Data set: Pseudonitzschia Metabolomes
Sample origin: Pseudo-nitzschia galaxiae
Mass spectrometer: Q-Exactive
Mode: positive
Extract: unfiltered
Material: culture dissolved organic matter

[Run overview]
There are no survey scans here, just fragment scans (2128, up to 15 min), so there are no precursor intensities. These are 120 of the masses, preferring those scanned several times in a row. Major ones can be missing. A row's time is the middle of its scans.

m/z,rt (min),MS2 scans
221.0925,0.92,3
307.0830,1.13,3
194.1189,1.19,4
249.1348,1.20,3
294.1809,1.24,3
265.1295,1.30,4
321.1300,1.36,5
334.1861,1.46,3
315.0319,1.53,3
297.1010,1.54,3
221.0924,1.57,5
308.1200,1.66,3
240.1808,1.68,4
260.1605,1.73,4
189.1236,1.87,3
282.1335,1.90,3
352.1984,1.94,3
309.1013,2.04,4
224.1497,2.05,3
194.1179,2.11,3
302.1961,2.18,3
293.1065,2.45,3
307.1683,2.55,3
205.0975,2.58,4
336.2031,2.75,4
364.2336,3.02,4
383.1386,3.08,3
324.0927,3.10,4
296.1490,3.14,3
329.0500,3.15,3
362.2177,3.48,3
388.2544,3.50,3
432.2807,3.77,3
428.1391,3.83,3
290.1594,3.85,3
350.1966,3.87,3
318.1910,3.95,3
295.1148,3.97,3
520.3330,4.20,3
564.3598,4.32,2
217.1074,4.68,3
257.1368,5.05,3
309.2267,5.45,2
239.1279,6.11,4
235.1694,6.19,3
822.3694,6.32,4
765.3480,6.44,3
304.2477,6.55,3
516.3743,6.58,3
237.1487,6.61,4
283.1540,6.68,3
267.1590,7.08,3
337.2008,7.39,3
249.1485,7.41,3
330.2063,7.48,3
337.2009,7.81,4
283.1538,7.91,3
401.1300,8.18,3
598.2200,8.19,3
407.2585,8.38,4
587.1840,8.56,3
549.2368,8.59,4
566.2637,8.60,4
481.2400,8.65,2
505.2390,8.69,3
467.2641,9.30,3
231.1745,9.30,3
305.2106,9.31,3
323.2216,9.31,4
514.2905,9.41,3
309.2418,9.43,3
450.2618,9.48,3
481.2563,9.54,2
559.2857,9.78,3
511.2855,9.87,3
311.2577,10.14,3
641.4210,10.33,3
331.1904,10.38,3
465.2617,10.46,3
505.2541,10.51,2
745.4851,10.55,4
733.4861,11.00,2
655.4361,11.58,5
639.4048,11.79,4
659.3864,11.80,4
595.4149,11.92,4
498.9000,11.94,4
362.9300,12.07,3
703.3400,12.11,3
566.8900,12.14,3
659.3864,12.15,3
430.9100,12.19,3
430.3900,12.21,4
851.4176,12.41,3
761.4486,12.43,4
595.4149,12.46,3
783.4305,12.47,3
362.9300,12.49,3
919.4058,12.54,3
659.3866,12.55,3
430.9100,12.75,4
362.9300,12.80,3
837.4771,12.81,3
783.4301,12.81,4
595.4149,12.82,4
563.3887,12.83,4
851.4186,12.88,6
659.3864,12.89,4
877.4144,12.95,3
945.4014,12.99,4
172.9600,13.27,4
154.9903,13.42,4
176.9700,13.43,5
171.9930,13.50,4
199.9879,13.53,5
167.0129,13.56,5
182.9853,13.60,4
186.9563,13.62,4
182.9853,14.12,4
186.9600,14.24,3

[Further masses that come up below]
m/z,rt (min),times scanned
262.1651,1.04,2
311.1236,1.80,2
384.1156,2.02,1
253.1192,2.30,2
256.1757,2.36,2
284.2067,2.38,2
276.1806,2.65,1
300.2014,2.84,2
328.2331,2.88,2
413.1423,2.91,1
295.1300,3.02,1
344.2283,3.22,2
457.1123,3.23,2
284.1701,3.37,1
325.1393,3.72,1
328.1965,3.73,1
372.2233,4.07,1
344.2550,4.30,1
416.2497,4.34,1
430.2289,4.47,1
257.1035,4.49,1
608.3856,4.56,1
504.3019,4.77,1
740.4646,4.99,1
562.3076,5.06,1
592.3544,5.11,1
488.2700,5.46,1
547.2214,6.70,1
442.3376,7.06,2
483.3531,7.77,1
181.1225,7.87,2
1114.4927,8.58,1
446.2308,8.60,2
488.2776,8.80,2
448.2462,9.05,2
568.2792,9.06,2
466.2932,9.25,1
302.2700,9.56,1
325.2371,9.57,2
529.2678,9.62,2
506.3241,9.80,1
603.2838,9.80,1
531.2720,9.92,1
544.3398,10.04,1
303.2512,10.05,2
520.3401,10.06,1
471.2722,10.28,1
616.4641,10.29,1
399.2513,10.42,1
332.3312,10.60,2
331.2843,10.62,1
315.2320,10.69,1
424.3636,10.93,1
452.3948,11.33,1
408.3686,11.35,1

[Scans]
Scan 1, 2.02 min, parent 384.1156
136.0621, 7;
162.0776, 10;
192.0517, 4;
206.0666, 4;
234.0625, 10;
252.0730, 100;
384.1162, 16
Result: [M+H]+ of S-N6-succinyladenosine (C14H17N5O8); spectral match. O=C(O)CC(Nc1ncnc2c1ncn2C1OC(CO)C(O)C1O)C(=O)O. Class: Purine nucleosides.
Assigned peaks: 384.1162 = C14H18N5O8+ precursor | 252.0730 = C9H10N5O4+ from *n1cnc2c(NC(CC(=O)O)C(=O)O)ncnc21 | 234.0625 = C9H8N5O3+ | 192.0517 = C7H6N5O2+ | 162.0776 = C7H8N5+ | 136.0621 = C5H6N5+ protonated adenine

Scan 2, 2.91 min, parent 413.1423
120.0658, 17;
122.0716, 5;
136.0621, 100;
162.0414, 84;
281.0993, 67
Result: [M+H]+ of C15H20N6O8, probably N6-Threonylcarbamoyladenosine, CC(O)C(NC(=O)Nc1ncnc2c1ncn2C1OC(CO)C(O)C1O)C(=O)O. Class: Purine nucleosides.
Structure candidates for C15H20N6O8 [M+H]+, most likely first: N6-Threonylcarbamoyladenosine, CC(O)C(NC(=O)Nc1ncnc2c1ncn2C1OC(CO)C(O)C1O)C(=O)O (0.76) | something else (0.24)
Assigned peaks: 281.0993 = C10H13N6O4+ from *n1cnc2c(NC(=O)NC(C(=O)O)C(C)O)ncnc21 | 162.0414 = C6H4N5O+ | 136.0621 = C5H6N5+ protonated adenine | 120.0658 = C4H10NO3+ from *NC(C(=O)O)C(C)O

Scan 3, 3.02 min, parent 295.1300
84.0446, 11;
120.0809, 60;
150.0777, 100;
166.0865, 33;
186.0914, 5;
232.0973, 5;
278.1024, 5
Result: [M+H]+ of C14H18N2O5, probably Glutamylphenylalanine, NC(CCC(=O)NC(Cc1ccccc1)C(=O)O)C(=O)O. Class: Carboxylic acids and derivatives.
Structure candidates for C14H18N2O5 [M+H]+, most likely first: Glutamylphenylalanine, NC(CCC(=O)NC(Cc1ccccc1)C(=O)O)C(=O)O (0.77) | something else (0.23)
Assigned peaks: 278.1024 = C14H16NO5+ | 232.0973 = C13H14NO3+ | 186.0914 = C12H12NO+ | 166.0865 = C9H12NO2+ from *NC(Cc1ccccc1)C(=O)O | 120.0809 = C8H10N+ phenylalanine immonium | 84.0446 = C4H6NO+

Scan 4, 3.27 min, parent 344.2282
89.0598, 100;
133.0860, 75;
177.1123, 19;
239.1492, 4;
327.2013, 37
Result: heptaethylene glycol, OCCOCCOCCOCCOCCOCCOCCO; C14H30O8, [M+NH4]+. No standard was run. Class: Organooxygen compounds.
Structure candidates for C14H30O8 [M+NH4]+, most likely first: heptaethylene glycol, OCCOCCOCCOCCOCCOCCOCCO (0.96) | something else (0.04)
Assigned peaks: 327.2013 = C14H31O8+ | 239.1492 = C10H23O6+ from *OCCOCCOCCOCCOCCO | 177.1123 = C8H17O4+ from *CCOCCOCCOCCO | 133.0860 = C6H13O3+ from *CCOCCOCCO | 89.0598 = C4H9O2+ from *CCOCCO

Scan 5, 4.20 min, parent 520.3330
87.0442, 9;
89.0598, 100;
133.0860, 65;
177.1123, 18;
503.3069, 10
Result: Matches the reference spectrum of undecaethylene glycol. Formula C22H46O12, ion [M+NH4]+, structure O(CCOCCOCCOCCOCCO)CCOCCOCCOCCOCCOCCO. Belongs to Organic oxygen compounds > Organooxygen compounds.
Assigned peaks: 503.3069 = C22H47O12+ | 177.1123 = C8H17O4+ from *CCOCCOCCOCCO | 133.0860 = C6H13O3+ from *CCOCCOCCO | 89.0598 = C4H9O2+ from *CCOCCO | 87.0442 = C4H7O2+

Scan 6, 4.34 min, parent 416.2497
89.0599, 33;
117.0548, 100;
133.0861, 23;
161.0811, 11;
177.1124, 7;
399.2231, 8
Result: Tentatively COC(=O)COCCOCCOCCOCCOCCOCCOCCO or a related isomer (C17H34O10, [M+NH4]+). Class: Carboxylic acids and derivatives.
Structure candidates for C17H34O10 [M+NH4]+, most likely first: COC(=O)COCCOCCOCCOCCOCCOCCOCCO (0.38) | something else (0.62)
Assigned peaks: 399.2231 = C17H35O10+ | 177.1124 = C8H17O4+ | 161.0811 = C7H13O4+ | 133.0861 = C6H13O3+ | 117.0548 = C5H9O3+ | 89.0599 = C4H9O2+

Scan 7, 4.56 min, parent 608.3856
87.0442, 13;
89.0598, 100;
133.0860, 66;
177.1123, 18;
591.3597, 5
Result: Level 3: C26H54O14 | [M+NH4]+ | HO-PEG13-OH or isomer | C(CO)OCCOCCOCCOCCOCCOCCOCCOCCOCCOCCOCCOCCO.
Assigned peaks: 177.1123 = C8H17O4+ | 133.0860 = C6H13O3+ | 89.0598 = C4H9O2+ | 87.0442 = C4H7O2+

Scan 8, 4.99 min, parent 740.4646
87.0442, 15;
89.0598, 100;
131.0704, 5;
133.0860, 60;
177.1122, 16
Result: [M+NH4]+ of C32H66O17, probably HO-PEG16-OH, OCCOCCOCCOCCOCCOCCOCCOCCOCCOCCOCCOCCOCCOCCOCCOCCO. Class: Organooxygen compounds.
Structure candidates for C32H66O17 [M+NH4]+, most likely first: HO-PEG16-OH, OCCOCCOCCOCCOCCOCCOCCOCCOCCOCCOCCOCCOCCOCCOCCOCCO (0.84) | something else (0.16)
Assigned peaks: 177.1122 = C8H17O4+ from *CCOCCOCCOCCO | 133.0860 = C6H13O3+ from *CCOCCOCCO | 131.0704 = C6H11O3+ | 89.0598 = C4H9O2+ from *CCOCCO | 87.0442 = C4H7O2+

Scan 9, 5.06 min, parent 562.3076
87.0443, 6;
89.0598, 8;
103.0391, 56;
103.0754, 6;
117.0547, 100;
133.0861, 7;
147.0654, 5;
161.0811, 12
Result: Tentatively COC(=O)COCCOCCOCCOCCOCCOCCOCCOCCOCCOCC(=O)O (C23H44O14, [M+NH4]+). Class: Carboxylic acids and derivatives.
Structure candidates for C23H44O14 [M+NH4]+, most likely first: COC(=O)COCCOCCOCCOCCOCCOCCOCCOCCOCCOCC(=O)O (0.63) | something else (0.37)
Assigned peaks: 161.0811 = C7H13O4+ | 147.0654 = C6H11O4+ | 133.0861 = C6H13O3+ | 117.0547 = C5H9O3+ | 103.0754 = C5H11O2+ | 103.0391 = C4H7O3+ | 89.0598 = C4H9O2+ | 87.0443 = C4H7O2+

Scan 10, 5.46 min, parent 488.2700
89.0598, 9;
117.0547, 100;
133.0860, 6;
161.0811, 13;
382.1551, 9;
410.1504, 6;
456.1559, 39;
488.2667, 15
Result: Tentatively COC(=O)COCCOCCOCCOCCOCCOCCOCCOCC(=O)OC or a related isomer (C20H38O12, [M+NH4]+). Class: Carboxylic acids and derivatives.
Structure candidates for C20H38O12 [M+NH4]+, most likely first: COC(=O)COCCOCCOCCOCCOCCOCCOCCOCC(=O)OC (0.35) | O=C(O)CCOCCOCCOCCOCCOCCOCCOCCOCCC(=O)O (0.10) | something else (0.55)
Assigned peaks: 488.2667 = C20H42NO12+ precursor | 161.0811 = C7H13O4+ | 133.0860 = C6H13O3+ | 117.0547 = C5H9O3+ | 89.0598 = C4H9O2+

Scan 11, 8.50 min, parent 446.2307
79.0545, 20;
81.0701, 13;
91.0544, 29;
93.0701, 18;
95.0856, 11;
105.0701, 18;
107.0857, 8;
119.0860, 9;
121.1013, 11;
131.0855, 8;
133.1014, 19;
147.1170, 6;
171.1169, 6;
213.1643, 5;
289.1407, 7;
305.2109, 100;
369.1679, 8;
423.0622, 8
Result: Level 3: LPE 16:4 | C21H36NO7P | [M+H]+.
Assigned peaks: 305.2109 = C19H29O3+ | 289.1407 = C10H26O7P+ | 213.1643 = C16H21+ | 171.1169 = C13H15+ | 147.1170 = C11H15+ | 133.1014 = C10H13+ | 131.0855 = C10H11+ | 121.1013 = C9H13+ | 119.0860 = C9H11+ | 107.0857 = C8H11+ | 105.0701 = C8H9+ | 95.0856 = C7H11+ | 93.0701 = C7H9+ | 91.0544 = C7H7+ | 81.0701 = C6H9+ | 79.0545 = C6H7+

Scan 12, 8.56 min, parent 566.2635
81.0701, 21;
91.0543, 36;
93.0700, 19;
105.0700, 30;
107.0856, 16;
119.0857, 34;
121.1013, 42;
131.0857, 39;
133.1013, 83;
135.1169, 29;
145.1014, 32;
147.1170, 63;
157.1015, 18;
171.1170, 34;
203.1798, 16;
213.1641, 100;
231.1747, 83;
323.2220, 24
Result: A weak lead: SQMG 16:4, C25H40O11S, [M+NH4]+.
Assigned peaks: 323.2220 = C19H31O4+ | 231.1747 = C16H23O+ | 213.1641 = C16H21+ | 203.1798 = C15H23+ | 171.1170 = C13H15+ | 157.1015 = C12H13+ | 147.1170 = C11H15+ | 145.1014 = C11H13+ | 135.1169 = C10H15+ | 133.1013 = C10H13+ | 131.0857 = C10H11+ | 121.1013 = C9H13+ | 119.0857 = C9H11+ | 107.0856 = C8H11+ | 105.0700 = C8H9+ | 93.0700 = C7H9+ | 91.0543 = C7H7+ | 81.0701 = C6H9+

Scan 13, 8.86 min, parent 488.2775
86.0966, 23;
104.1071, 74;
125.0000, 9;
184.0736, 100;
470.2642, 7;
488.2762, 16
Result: LPC 16:4, C24H42NO7P, [M+H]+; lysophosphatidylcholine by its class-specific fragments.
Assigned peaks: 488.2762 = C24H43NO7P+ precursor | 184.0736 = C5H15NO4P+ | 125.0000 = C2H6O4P+ | 104.1071 = C5H14NO+ | 86.0966 = C5H12N+

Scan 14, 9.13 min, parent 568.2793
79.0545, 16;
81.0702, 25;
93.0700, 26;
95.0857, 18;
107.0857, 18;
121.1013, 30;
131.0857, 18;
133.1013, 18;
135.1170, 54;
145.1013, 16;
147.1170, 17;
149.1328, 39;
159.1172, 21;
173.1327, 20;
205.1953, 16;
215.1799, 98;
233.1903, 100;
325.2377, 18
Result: A weak lead: SQMG 16:3, C25H42O11S, [M+NH4]+.
Assigned peaks: 325.2377 = C19H33O4+ | 233.1903 = C16H25O+ | 215.1799 = C16H23+ | 205.1953 = C15H25+ | 173.1327 = C13H17+ | 159.1172 = C12H15+ | 149.1328 = C11H17+ | 147.1170 = C11H15+ | 145.1013 = C11H13+ | 135.1170 = C10H15+ | 133.1013 = C10H13+ | 131.0857 = C10H11+ | 121.1013 = C9H13+ | 107.0857 = C8H11+ | 95.0857 = C7H11+ | 93.0700 = C7H9+ | 81.0702 = C6H9+ | 79.0545 = C6H7+

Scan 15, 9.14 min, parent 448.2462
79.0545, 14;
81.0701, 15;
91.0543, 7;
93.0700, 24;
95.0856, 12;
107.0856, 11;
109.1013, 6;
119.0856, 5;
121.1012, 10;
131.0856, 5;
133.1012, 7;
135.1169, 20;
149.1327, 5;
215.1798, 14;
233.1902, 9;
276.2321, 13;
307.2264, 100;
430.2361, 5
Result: lysophosphatidylethanolamine; LPE 16:3; C21H38NO7P; [M+H]+.
Assigned peaks: 430.2361 = C21H37NO6P+ | 307.2264 = C19H31O3+ | 276.2321 = C18H30NO+ | 233.1902 = C16H25O+ | 215.1798 = C16H23+ | 149.1327 = C11H17+ | 135.1169 = C10H15+ | 133.1012 = C10H13+ | 131.0856 = C10H11+ | 121.1012 = C9H13+ | 119.0856 = C9H11+ | 109.1013 = C8H13+ | 107.0856 = C8H11+ | 95.0856 = C7H11+ | 93.0700 = C7H9+ | 91.0543 = C7H7+ | 81.0701 = C6H9+ | 79.0545 = C6H7+

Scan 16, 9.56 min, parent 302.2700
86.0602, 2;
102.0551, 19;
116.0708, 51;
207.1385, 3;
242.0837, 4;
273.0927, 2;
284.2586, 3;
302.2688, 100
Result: [M+H]+ of C17H35NO3; probably CCCCCCCCCCCCCNC(C(=O)O)C(C)O or a near isomer.
Assigned peaks: 302.2688 = C17H36NO3+ precursor | 284.2586 = C17H34NO2+ | 116.0708 = C5H10NO2+ | 102.0551 = C4H8NO2+ | 86.0602 = C4H8NO+

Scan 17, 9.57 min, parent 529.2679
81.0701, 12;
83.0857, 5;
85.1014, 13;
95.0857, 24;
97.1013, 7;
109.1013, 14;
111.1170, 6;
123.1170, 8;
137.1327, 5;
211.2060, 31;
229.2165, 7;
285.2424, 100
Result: Probably SQMG 14:0, C23H44O11S, as [M+H]+.
Assigned peaks: 285.2424 = C17H33O3+ | 229.2165 = C14H29O2+ | 211.2060 = C14H27O+ | 137.1327 = C10H17+ | 123.1170 = C9H15+ | 111.1170 = C8H15+ | 109.1013 = C8H13+ | 97.1013 = C7H13+ | 95.0857 = C7H11+ | 85.1014 = C6H13+ | 83.0857 = C6H11+ | 81.0701 = C6H9+

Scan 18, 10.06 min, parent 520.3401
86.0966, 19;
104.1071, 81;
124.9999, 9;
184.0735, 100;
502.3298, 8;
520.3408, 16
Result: [M+H]+ of LPC 18:2, C26H50NO7P (rule-based lipid annotation).
Assigned peaks: 520.3408 = C26H51NO7P+ precursor | 502.3298 = C26H49NO6P+ | 184.0735 = C5H15NO4P+ | 124.9999 = C2H6O4P+ | 104.1071 = C5H14NO+ | 86.0966 = C5H12N+

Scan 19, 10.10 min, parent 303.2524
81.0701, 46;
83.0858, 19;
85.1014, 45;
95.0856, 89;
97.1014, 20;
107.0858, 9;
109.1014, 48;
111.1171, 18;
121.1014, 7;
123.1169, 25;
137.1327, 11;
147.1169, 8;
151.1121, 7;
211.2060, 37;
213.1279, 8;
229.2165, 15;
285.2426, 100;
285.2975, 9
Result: C17H34O4, [M+H]+: MG 14:0 or an isomer (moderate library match). The spectrum gives chain length, not branching or attachment site. Belongs to monoacylglycerol.
Assigned peaks: 285.2426 = C17H33O3+ | 229.2165 = C14H29O2+ | 211.2060 = C14H27O+ | 137.1327 = C10H17+ | 123.1169 = C9H15+ | 111.1171 = C8H15+ | 109.1014 = C8H13+ | 97.1014 = C7H13+ | 95.0856 = C7H11+ | 85.1014 = C6H13+ | 83.0858 = C6H11+ | 81.0701 = C6H9+

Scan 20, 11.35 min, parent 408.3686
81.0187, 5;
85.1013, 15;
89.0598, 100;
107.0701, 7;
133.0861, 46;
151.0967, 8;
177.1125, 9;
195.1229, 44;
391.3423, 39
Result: Tentatively 2-[2-[2-(2-tetradecoxyethoxy)ethoxy]ethoxy]ethanol, CCCCCCCCCCCCCCOCCOCCOCCOCCO or a related isomer (C22H46O5, [M+NH4]+). Class: Organooxygen compounds.
Assigned peaks: 391.3423 = C22H47O5+ | 195.1229 = C8H19O5+ | 151.0967 = C6H15O4+ | 107.0701 = C4H11O3+ | 85.1013 = C6H13+

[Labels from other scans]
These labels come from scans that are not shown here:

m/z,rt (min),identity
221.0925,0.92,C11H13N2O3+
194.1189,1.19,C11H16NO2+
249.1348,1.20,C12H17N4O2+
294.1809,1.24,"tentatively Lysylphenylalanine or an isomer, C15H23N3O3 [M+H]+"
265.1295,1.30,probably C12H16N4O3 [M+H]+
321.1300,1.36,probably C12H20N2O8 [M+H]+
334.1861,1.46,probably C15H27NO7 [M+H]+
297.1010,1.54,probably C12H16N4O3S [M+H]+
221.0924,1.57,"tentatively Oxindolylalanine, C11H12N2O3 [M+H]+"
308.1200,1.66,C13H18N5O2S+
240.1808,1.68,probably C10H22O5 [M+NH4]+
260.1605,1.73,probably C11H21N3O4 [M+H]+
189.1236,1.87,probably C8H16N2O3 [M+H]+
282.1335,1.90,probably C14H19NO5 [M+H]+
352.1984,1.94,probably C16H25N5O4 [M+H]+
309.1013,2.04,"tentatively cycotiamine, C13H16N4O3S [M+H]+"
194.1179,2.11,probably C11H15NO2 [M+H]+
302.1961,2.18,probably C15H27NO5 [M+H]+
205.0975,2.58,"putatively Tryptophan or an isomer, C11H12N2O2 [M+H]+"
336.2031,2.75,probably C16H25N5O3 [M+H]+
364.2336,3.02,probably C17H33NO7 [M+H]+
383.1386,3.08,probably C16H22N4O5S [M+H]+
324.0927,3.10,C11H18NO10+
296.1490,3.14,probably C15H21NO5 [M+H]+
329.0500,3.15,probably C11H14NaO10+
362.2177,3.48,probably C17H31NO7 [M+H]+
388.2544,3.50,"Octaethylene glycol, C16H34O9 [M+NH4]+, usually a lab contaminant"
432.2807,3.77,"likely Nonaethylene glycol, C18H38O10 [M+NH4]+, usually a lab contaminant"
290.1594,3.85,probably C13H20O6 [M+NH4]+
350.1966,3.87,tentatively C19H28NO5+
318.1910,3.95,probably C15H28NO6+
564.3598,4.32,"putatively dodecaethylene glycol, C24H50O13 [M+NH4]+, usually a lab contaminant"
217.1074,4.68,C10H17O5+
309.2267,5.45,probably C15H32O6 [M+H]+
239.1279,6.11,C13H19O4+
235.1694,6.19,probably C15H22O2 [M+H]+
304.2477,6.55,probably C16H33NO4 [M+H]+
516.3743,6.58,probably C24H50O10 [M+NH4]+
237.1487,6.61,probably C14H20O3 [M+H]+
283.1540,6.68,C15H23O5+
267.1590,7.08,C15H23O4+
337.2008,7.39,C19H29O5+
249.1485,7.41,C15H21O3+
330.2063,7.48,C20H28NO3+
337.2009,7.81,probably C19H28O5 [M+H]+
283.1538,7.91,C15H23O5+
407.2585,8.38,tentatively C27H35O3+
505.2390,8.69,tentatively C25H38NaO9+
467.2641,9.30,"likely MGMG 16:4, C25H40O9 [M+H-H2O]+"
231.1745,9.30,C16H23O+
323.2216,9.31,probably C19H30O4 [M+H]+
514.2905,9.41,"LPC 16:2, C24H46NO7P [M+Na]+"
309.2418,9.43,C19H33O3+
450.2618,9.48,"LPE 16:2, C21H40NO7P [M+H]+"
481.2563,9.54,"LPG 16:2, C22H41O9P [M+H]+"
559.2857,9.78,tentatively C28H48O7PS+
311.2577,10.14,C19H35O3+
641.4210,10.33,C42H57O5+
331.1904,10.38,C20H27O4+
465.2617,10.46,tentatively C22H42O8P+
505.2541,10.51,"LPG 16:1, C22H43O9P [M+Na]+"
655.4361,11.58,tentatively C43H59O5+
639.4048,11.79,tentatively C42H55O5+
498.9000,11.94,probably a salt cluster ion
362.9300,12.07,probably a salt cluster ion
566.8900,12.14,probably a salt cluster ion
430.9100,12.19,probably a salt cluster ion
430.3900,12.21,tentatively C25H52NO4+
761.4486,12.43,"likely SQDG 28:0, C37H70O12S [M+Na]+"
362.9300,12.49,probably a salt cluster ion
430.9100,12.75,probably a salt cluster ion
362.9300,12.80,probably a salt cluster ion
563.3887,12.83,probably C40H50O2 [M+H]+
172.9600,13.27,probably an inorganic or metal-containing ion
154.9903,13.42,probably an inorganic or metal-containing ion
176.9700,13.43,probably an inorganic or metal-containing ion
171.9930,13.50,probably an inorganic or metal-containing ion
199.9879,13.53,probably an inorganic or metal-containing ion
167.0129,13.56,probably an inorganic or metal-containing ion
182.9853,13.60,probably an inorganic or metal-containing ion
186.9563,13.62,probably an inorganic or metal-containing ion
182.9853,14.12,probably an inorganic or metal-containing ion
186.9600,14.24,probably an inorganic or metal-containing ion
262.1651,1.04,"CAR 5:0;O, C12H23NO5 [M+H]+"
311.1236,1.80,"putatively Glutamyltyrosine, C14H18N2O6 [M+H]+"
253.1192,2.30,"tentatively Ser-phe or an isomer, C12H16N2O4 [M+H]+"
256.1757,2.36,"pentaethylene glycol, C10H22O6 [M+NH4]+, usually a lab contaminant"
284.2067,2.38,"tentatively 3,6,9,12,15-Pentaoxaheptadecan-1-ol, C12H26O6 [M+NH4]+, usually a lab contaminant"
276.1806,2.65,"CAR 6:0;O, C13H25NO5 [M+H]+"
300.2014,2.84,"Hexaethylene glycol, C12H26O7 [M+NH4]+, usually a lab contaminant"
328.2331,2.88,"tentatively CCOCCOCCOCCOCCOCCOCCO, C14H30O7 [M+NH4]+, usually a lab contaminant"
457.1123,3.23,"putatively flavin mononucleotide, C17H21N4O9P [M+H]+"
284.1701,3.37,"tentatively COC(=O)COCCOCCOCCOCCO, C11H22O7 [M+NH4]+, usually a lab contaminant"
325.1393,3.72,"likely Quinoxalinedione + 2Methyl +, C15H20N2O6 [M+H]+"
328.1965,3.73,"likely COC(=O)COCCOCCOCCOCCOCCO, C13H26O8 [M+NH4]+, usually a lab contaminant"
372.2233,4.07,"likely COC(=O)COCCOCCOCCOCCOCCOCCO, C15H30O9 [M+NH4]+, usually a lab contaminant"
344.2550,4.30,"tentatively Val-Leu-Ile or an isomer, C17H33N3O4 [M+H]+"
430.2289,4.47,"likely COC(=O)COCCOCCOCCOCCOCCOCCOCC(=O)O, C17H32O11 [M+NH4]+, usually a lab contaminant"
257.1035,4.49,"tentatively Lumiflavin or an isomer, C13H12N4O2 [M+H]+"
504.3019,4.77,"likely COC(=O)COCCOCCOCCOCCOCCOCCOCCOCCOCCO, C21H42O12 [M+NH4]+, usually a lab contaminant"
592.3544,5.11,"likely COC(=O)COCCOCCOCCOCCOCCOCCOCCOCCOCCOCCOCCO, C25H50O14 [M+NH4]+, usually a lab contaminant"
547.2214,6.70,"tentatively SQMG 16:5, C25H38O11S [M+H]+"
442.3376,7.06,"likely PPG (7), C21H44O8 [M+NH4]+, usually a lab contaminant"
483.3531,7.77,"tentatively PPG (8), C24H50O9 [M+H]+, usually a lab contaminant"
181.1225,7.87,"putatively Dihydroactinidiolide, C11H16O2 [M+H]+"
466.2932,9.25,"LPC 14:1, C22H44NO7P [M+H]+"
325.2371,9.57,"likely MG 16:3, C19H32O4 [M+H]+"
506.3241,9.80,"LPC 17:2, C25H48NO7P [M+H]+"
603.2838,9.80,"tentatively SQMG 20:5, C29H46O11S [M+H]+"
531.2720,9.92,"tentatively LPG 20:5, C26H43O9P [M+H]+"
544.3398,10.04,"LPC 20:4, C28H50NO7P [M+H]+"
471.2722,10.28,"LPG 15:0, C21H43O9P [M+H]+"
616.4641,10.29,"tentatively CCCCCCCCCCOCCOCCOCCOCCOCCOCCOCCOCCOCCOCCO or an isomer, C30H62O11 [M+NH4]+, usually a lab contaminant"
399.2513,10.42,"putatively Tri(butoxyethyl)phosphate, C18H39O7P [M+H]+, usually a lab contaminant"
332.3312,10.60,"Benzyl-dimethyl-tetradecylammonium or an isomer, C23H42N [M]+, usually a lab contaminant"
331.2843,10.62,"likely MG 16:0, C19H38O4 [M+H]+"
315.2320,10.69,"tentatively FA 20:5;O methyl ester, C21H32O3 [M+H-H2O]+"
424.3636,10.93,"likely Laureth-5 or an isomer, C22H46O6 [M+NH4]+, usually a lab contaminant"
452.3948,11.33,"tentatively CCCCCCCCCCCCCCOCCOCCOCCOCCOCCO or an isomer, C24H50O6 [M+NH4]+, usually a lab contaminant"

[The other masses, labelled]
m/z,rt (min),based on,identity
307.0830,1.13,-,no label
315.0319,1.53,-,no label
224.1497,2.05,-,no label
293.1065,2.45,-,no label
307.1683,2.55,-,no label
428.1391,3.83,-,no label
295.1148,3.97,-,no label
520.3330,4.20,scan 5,"putatively undecaethylene glycol, C22H46O12 [M+NH4]+, usually a lab contaminant"
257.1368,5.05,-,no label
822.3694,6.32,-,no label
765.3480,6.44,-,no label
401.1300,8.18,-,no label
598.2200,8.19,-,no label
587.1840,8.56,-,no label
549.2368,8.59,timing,probably [M+H]+ of the molecule that gives 566.2637 (tentatively SQMG 16:4)
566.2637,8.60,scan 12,"tentatively SQMG 16:4, C25H40O11S [M+NH4]+"
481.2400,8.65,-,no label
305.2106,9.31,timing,probably [M+H-H2O]+ of the molecule that gives 323.2216 (C19H30O4)
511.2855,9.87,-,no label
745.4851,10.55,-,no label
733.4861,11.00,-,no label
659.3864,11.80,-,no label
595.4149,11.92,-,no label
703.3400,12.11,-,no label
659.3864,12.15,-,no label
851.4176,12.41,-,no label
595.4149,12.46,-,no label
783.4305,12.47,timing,probably [M+2Na-H]+ of the molecule that gives 761.4486 (likely SQDG 28:0)
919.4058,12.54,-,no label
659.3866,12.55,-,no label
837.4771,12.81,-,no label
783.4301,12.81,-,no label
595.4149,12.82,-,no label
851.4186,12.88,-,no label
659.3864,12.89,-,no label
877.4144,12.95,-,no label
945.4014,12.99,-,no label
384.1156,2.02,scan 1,"putatively S-N6-succinyladenosine, C14H17N5O8 [M+H]+"
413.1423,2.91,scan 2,"likely N6-Threonylcarbamoyladenosine, C15H20N6O8 [M+H]+"
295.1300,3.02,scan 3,"likely Glutamylphenylalanine, C14H18N2O5 [M+H]+"
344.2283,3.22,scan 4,"heptaethylene glycol, C14H30O8 [M+NH4]+, usually a lab contaminant"
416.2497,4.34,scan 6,"tentatively COC(=O)COCCOCCOCCOCCOCCOCCOCCO or an isomer, C17H34O10 [M+NH4]+, usually a lab contaminant"
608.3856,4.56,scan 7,"tentatively HO-PEG13-OH or an isomer, C26H54O14 [M+NH4]+, usually a lab contaminant"
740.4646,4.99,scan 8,"likely HO-PEG16-OH, C32H66O17 [M+NH4]+, usually a lab contaminant"
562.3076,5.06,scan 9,"tentatively COC(=O)COCCOCCOCCOCCOCCOCCOCCOCCOCCOCC(=O)O, C23H44O14 [M+NH4]+, usually a lab contaminant"
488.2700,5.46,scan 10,"tentatively COC(=O)COCCOCCOCCOCCOCCOCCOCCOCC(=O)OC or an isomer, C20H38O12 [M+NH4]+, usually a lab contaminant"
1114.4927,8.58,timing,probably [2M+NH4]+ of the molecule that gives 566.2637 (tentatively SQMG 16:4)
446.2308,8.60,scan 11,"LPE 16:4, C21H36NO7P [M+H]+"
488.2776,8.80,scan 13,"LPC 16:4, C24H42NO7P [M+H]+"
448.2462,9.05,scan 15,"LPE 16:3, C21H38NO7P [M+H]+"
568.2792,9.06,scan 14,"tentatively SQMG 16:3, C25H42O11S [M+NH4]+"
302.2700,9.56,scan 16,"likely CCCCCCCCCCCCCNC(C(=O)O)C(C)O or an isomer, C17H35NO3 [M+H]+"
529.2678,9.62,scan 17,"likely SQMG 14:0, C23H44O11S [M+H]+"
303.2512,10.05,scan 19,"tentatively MG 14:0 or an isomer, C17H34O4 [M+H]+"
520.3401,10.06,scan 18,"LPC 18:2, C26H50NO7P [M+H]+"
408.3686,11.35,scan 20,"tentatively 2-[2-[2-(2-tetradecoxyethoxy)ethoxy]ethoxy]ethanol or an isomer, C22H46O5 [M+NH4]+, usually a lab contaminant"

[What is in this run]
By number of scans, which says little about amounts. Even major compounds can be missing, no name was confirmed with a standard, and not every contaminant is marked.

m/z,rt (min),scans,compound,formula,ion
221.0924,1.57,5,tentatively Oxindolylalanine,C11H12N2O3,[M+H]+
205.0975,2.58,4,putatively Tryptophan or an isomer,C11H12N2O2,[M+H]+
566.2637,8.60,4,tentatively SQMG 16:4,C25H40O11S,[M+NH4]+
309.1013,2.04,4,tentatively cycotiamine,C13H16N4O3S,[M+H]+
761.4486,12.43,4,likely SQDG 28:0,C37H70O12S,[M+Na]+
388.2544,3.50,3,"Octaethylene glycol, usually a lab contaminant",C16H34O9,[M+NH4]+
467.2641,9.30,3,likely MGMG 16:4,C25H40O9,[M+H-H2O]+
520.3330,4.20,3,"putatively undecaethylene glycol, usually a lab contaminant",C22H46O12,[M+NH4]+
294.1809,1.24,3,tentatively Lysylphenylalanine or an isomer,C15H23N3O3,[M+H]+
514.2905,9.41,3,LPC 16:2,C24H46NO7P,[M+Na]+
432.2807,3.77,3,"likely Nonaethylene glycol, usually a lab contaminant",C18H38O10,[M+NH4]+
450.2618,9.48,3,LPE 16:2,C21H40NO7P,[M+H]+
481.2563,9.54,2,LPG 16:2,C22H41O9P,[M+H]+
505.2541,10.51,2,LPG 16:1,C22H43O9P,[M+Na]+
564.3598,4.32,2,"putatively dodecaethylene glycol, usually a lab contaminant",C24H50O13,[M+NH4]+
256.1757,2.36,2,"pentaethylene glycol, usually a lab contaminant",C10H22O6,[M+NH4]+
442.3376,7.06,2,"likely PPG (7), usually a lab contaminant",C21H44O8,[M+NH4]+
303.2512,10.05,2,tentatively MG 14:0 or an isomer,C17H34O4,[M+H]+
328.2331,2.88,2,"tentatively CCOCCOCCOCCOCCOCCOCCO, usually a lab contaminant",C14H30O7,[M+NH4]+
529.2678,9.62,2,likely SQMG 14:0,C23H44O11S,[M+H]+
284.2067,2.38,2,"tentatively 3,6,9,12,15-Pentaoxaheptadecan-1-ol, usually a lab contaminant",C12H26O6,[M+NH4]+
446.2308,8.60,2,LPE 16:4,C21H36NO7P,[M+H]+
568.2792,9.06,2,tentatively SQMG 16:3,C25H42O11S,[M+NH4]+
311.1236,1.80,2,putatively Glutamyltyrosine,C14H18N2O6,[M+H]+
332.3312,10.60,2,"Benzyl-dimethyl-tetradecylammonium or an isomer, usually a lab contaminant",C23H42N,[M]+
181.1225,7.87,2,putatively Dihydroactinidiolide,C11H16O2,[M+H]+
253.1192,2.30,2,tentatively Ser-phe or an isomer,C12H16N2O4,[M+H]+
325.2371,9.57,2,likely MG 16:3,C19H32O4,[M+H]+
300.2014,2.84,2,"Hexaethylene glycol, usually a lab contaminant",C12H26O7,[M+NH4]+
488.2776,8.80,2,LPC 16:4,C24H42NO7P,[M+H]+
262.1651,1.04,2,CAR 5:0;O,C12H23NO5,[M+H]+
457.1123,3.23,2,putatively flavin mononucleotide,C17H21N4O9P,[M+H]+
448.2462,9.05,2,LPE 16:3,C21H38NO7P,[M+H]+
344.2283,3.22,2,"heptaethylene glycol, usually a lab contaminant",C14H30O8,[M+NH4]+
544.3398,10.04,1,LPC 20:4,C28H50NO7P,[M+H]+
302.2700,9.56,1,likely CCCCCCCCCCCCCNC(C(=O)O)C(C)O or an isomer,C17H35NO3,[M+H]+
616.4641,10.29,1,"tentatively CCCCCCCCCCOCCOCCOCCOCCOCCOCCOCCOCCOCCOCCO or an isomer, usually a lab contaminant",C30H62O11,[M+NH4]+
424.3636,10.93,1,"likely Laureth-5 or an isomer, usually a lab contaminant",C22H46O6,[M+NH4]+
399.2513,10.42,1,"putatively Tri(butoxyethyl)phosphate, usually a lab contaminant",C18H39O7P,[M+H]+
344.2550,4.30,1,tentatively Val-Leu-Ile or an isomer,C17H33N3O4,[M+H]+
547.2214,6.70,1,tentatively SQMG 16:5,C25H38O11S,[M+H]+
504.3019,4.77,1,"likely COC(=O)COCCOCCOCCOCCOCCOCCOCCOCCOCCO, usually a lab contaminant",C21H42O12,[M+NH4]+
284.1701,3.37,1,"tentatively COC(=O)COCCOCCOCCOCCO, usually a lab contaminant",C11H22O7,[M+NH4]+
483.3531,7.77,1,"tentatively PPG (8), usually a lab contaminant",C24H50O9,[M+H]+
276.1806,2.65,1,CAR 6:0;O,C13H25NO5,[M+H]+
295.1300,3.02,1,likely Glutamylphenylalanine,C14H18N2O5,[M+H]+
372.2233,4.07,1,"likely COC(=O)COCCOCCOCCOCCOCCOCCO, usually a lab contaminant",C15H30O9,[M+NH4]+
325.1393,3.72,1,likely Quinoxalinedione + 2Methyl +,C15H20N2O6,[M+H]+
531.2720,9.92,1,tentatively LPG 20:5,C26H43O9P,[M+H]+
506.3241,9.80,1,LPC 17:2,C25H48NO7P,[M+H]+
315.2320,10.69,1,tentatively FA 20:5;O methyl ester,C21H32O3,[M+H-H2O]+
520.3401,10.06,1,LPC 18:2,C26H50NO7P,[M+H]+
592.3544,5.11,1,"likely COC(=O)COCCOCCOCCOCCOCCOCCOCCOCCOCCOCCOCCO, usually a lab contaminant",C25H50O14,[M+NH4]+
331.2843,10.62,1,likely MG 16:0,C19H38O4,[M+H]+
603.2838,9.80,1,tentatively SQMG 20:5,C29H46O11S,[M+H]+
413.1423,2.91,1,likely N6-Threonylcarbamoyladenosine,C15H20N6O8,[M+H]+
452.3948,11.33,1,"tentatively CCCCCCCCCCCCCCOCCOCCOCCOCCOCCO or an isomer, usually a lab contaminant",C24H50O6,[M+NH4]+
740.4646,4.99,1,"likely HO-PEG16-OH, usually a lab contaminant",C32H66O17,[M+NH4]+
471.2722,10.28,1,LPG 15:0,C21H43O9P,[M+H]+
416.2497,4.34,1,"tentatively COC(=O)COCCOCCOCCOCCOCCOCCOCCO or an isomer, usually a lab contaminant",C17H34O10,[M+NH4]+
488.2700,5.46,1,"tentatively COC(=O)COCCOCCOCCOCCOCCOCCOCCOCC(=O)OC or an isomer, usually a lab contaminant",C20H38O12,[M+NH4]+
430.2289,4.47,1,"likely COC(=O)COCCOCCOCCOCCOCCOCCOCC(=O)O, usually a lab contaminant",C17H32O11,[M+NH4]+
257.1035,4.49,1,tentatively Lumiflavin or an isomer,C13H12N4O2,[M+H]+
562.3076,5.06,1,"tentatively COC(=O)COCCOCCOCCOCCOCCOCCOCCOCCOCCOCC(=O)O, usually a lab contaminant",C23H44O14,[M+NH4]+
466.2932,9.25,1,LPC 14:1,C22H44NO7P,[M+H]+
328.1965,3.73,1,"likely COC(=O)COCCOCCOCCOCCOCCO, usually a lab contaminant",C13H26O8,[M+NH4]+
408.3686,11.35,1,"tentatively 2-[2-[2-(2-tetradecoxyethoxy)ethoxy]ethoxy]ethanol or an isomer, usually a lab contaminant",C22H46O5,[M+NH4]+
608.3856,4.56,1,"tentatively HO-PEG13-OH or an isomer, usually a lab contaminant",C26H54O14,[M+NH4]+
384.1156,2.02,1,putatively S-N6-succinyladenosine,C14H17N5O8,[M+H]+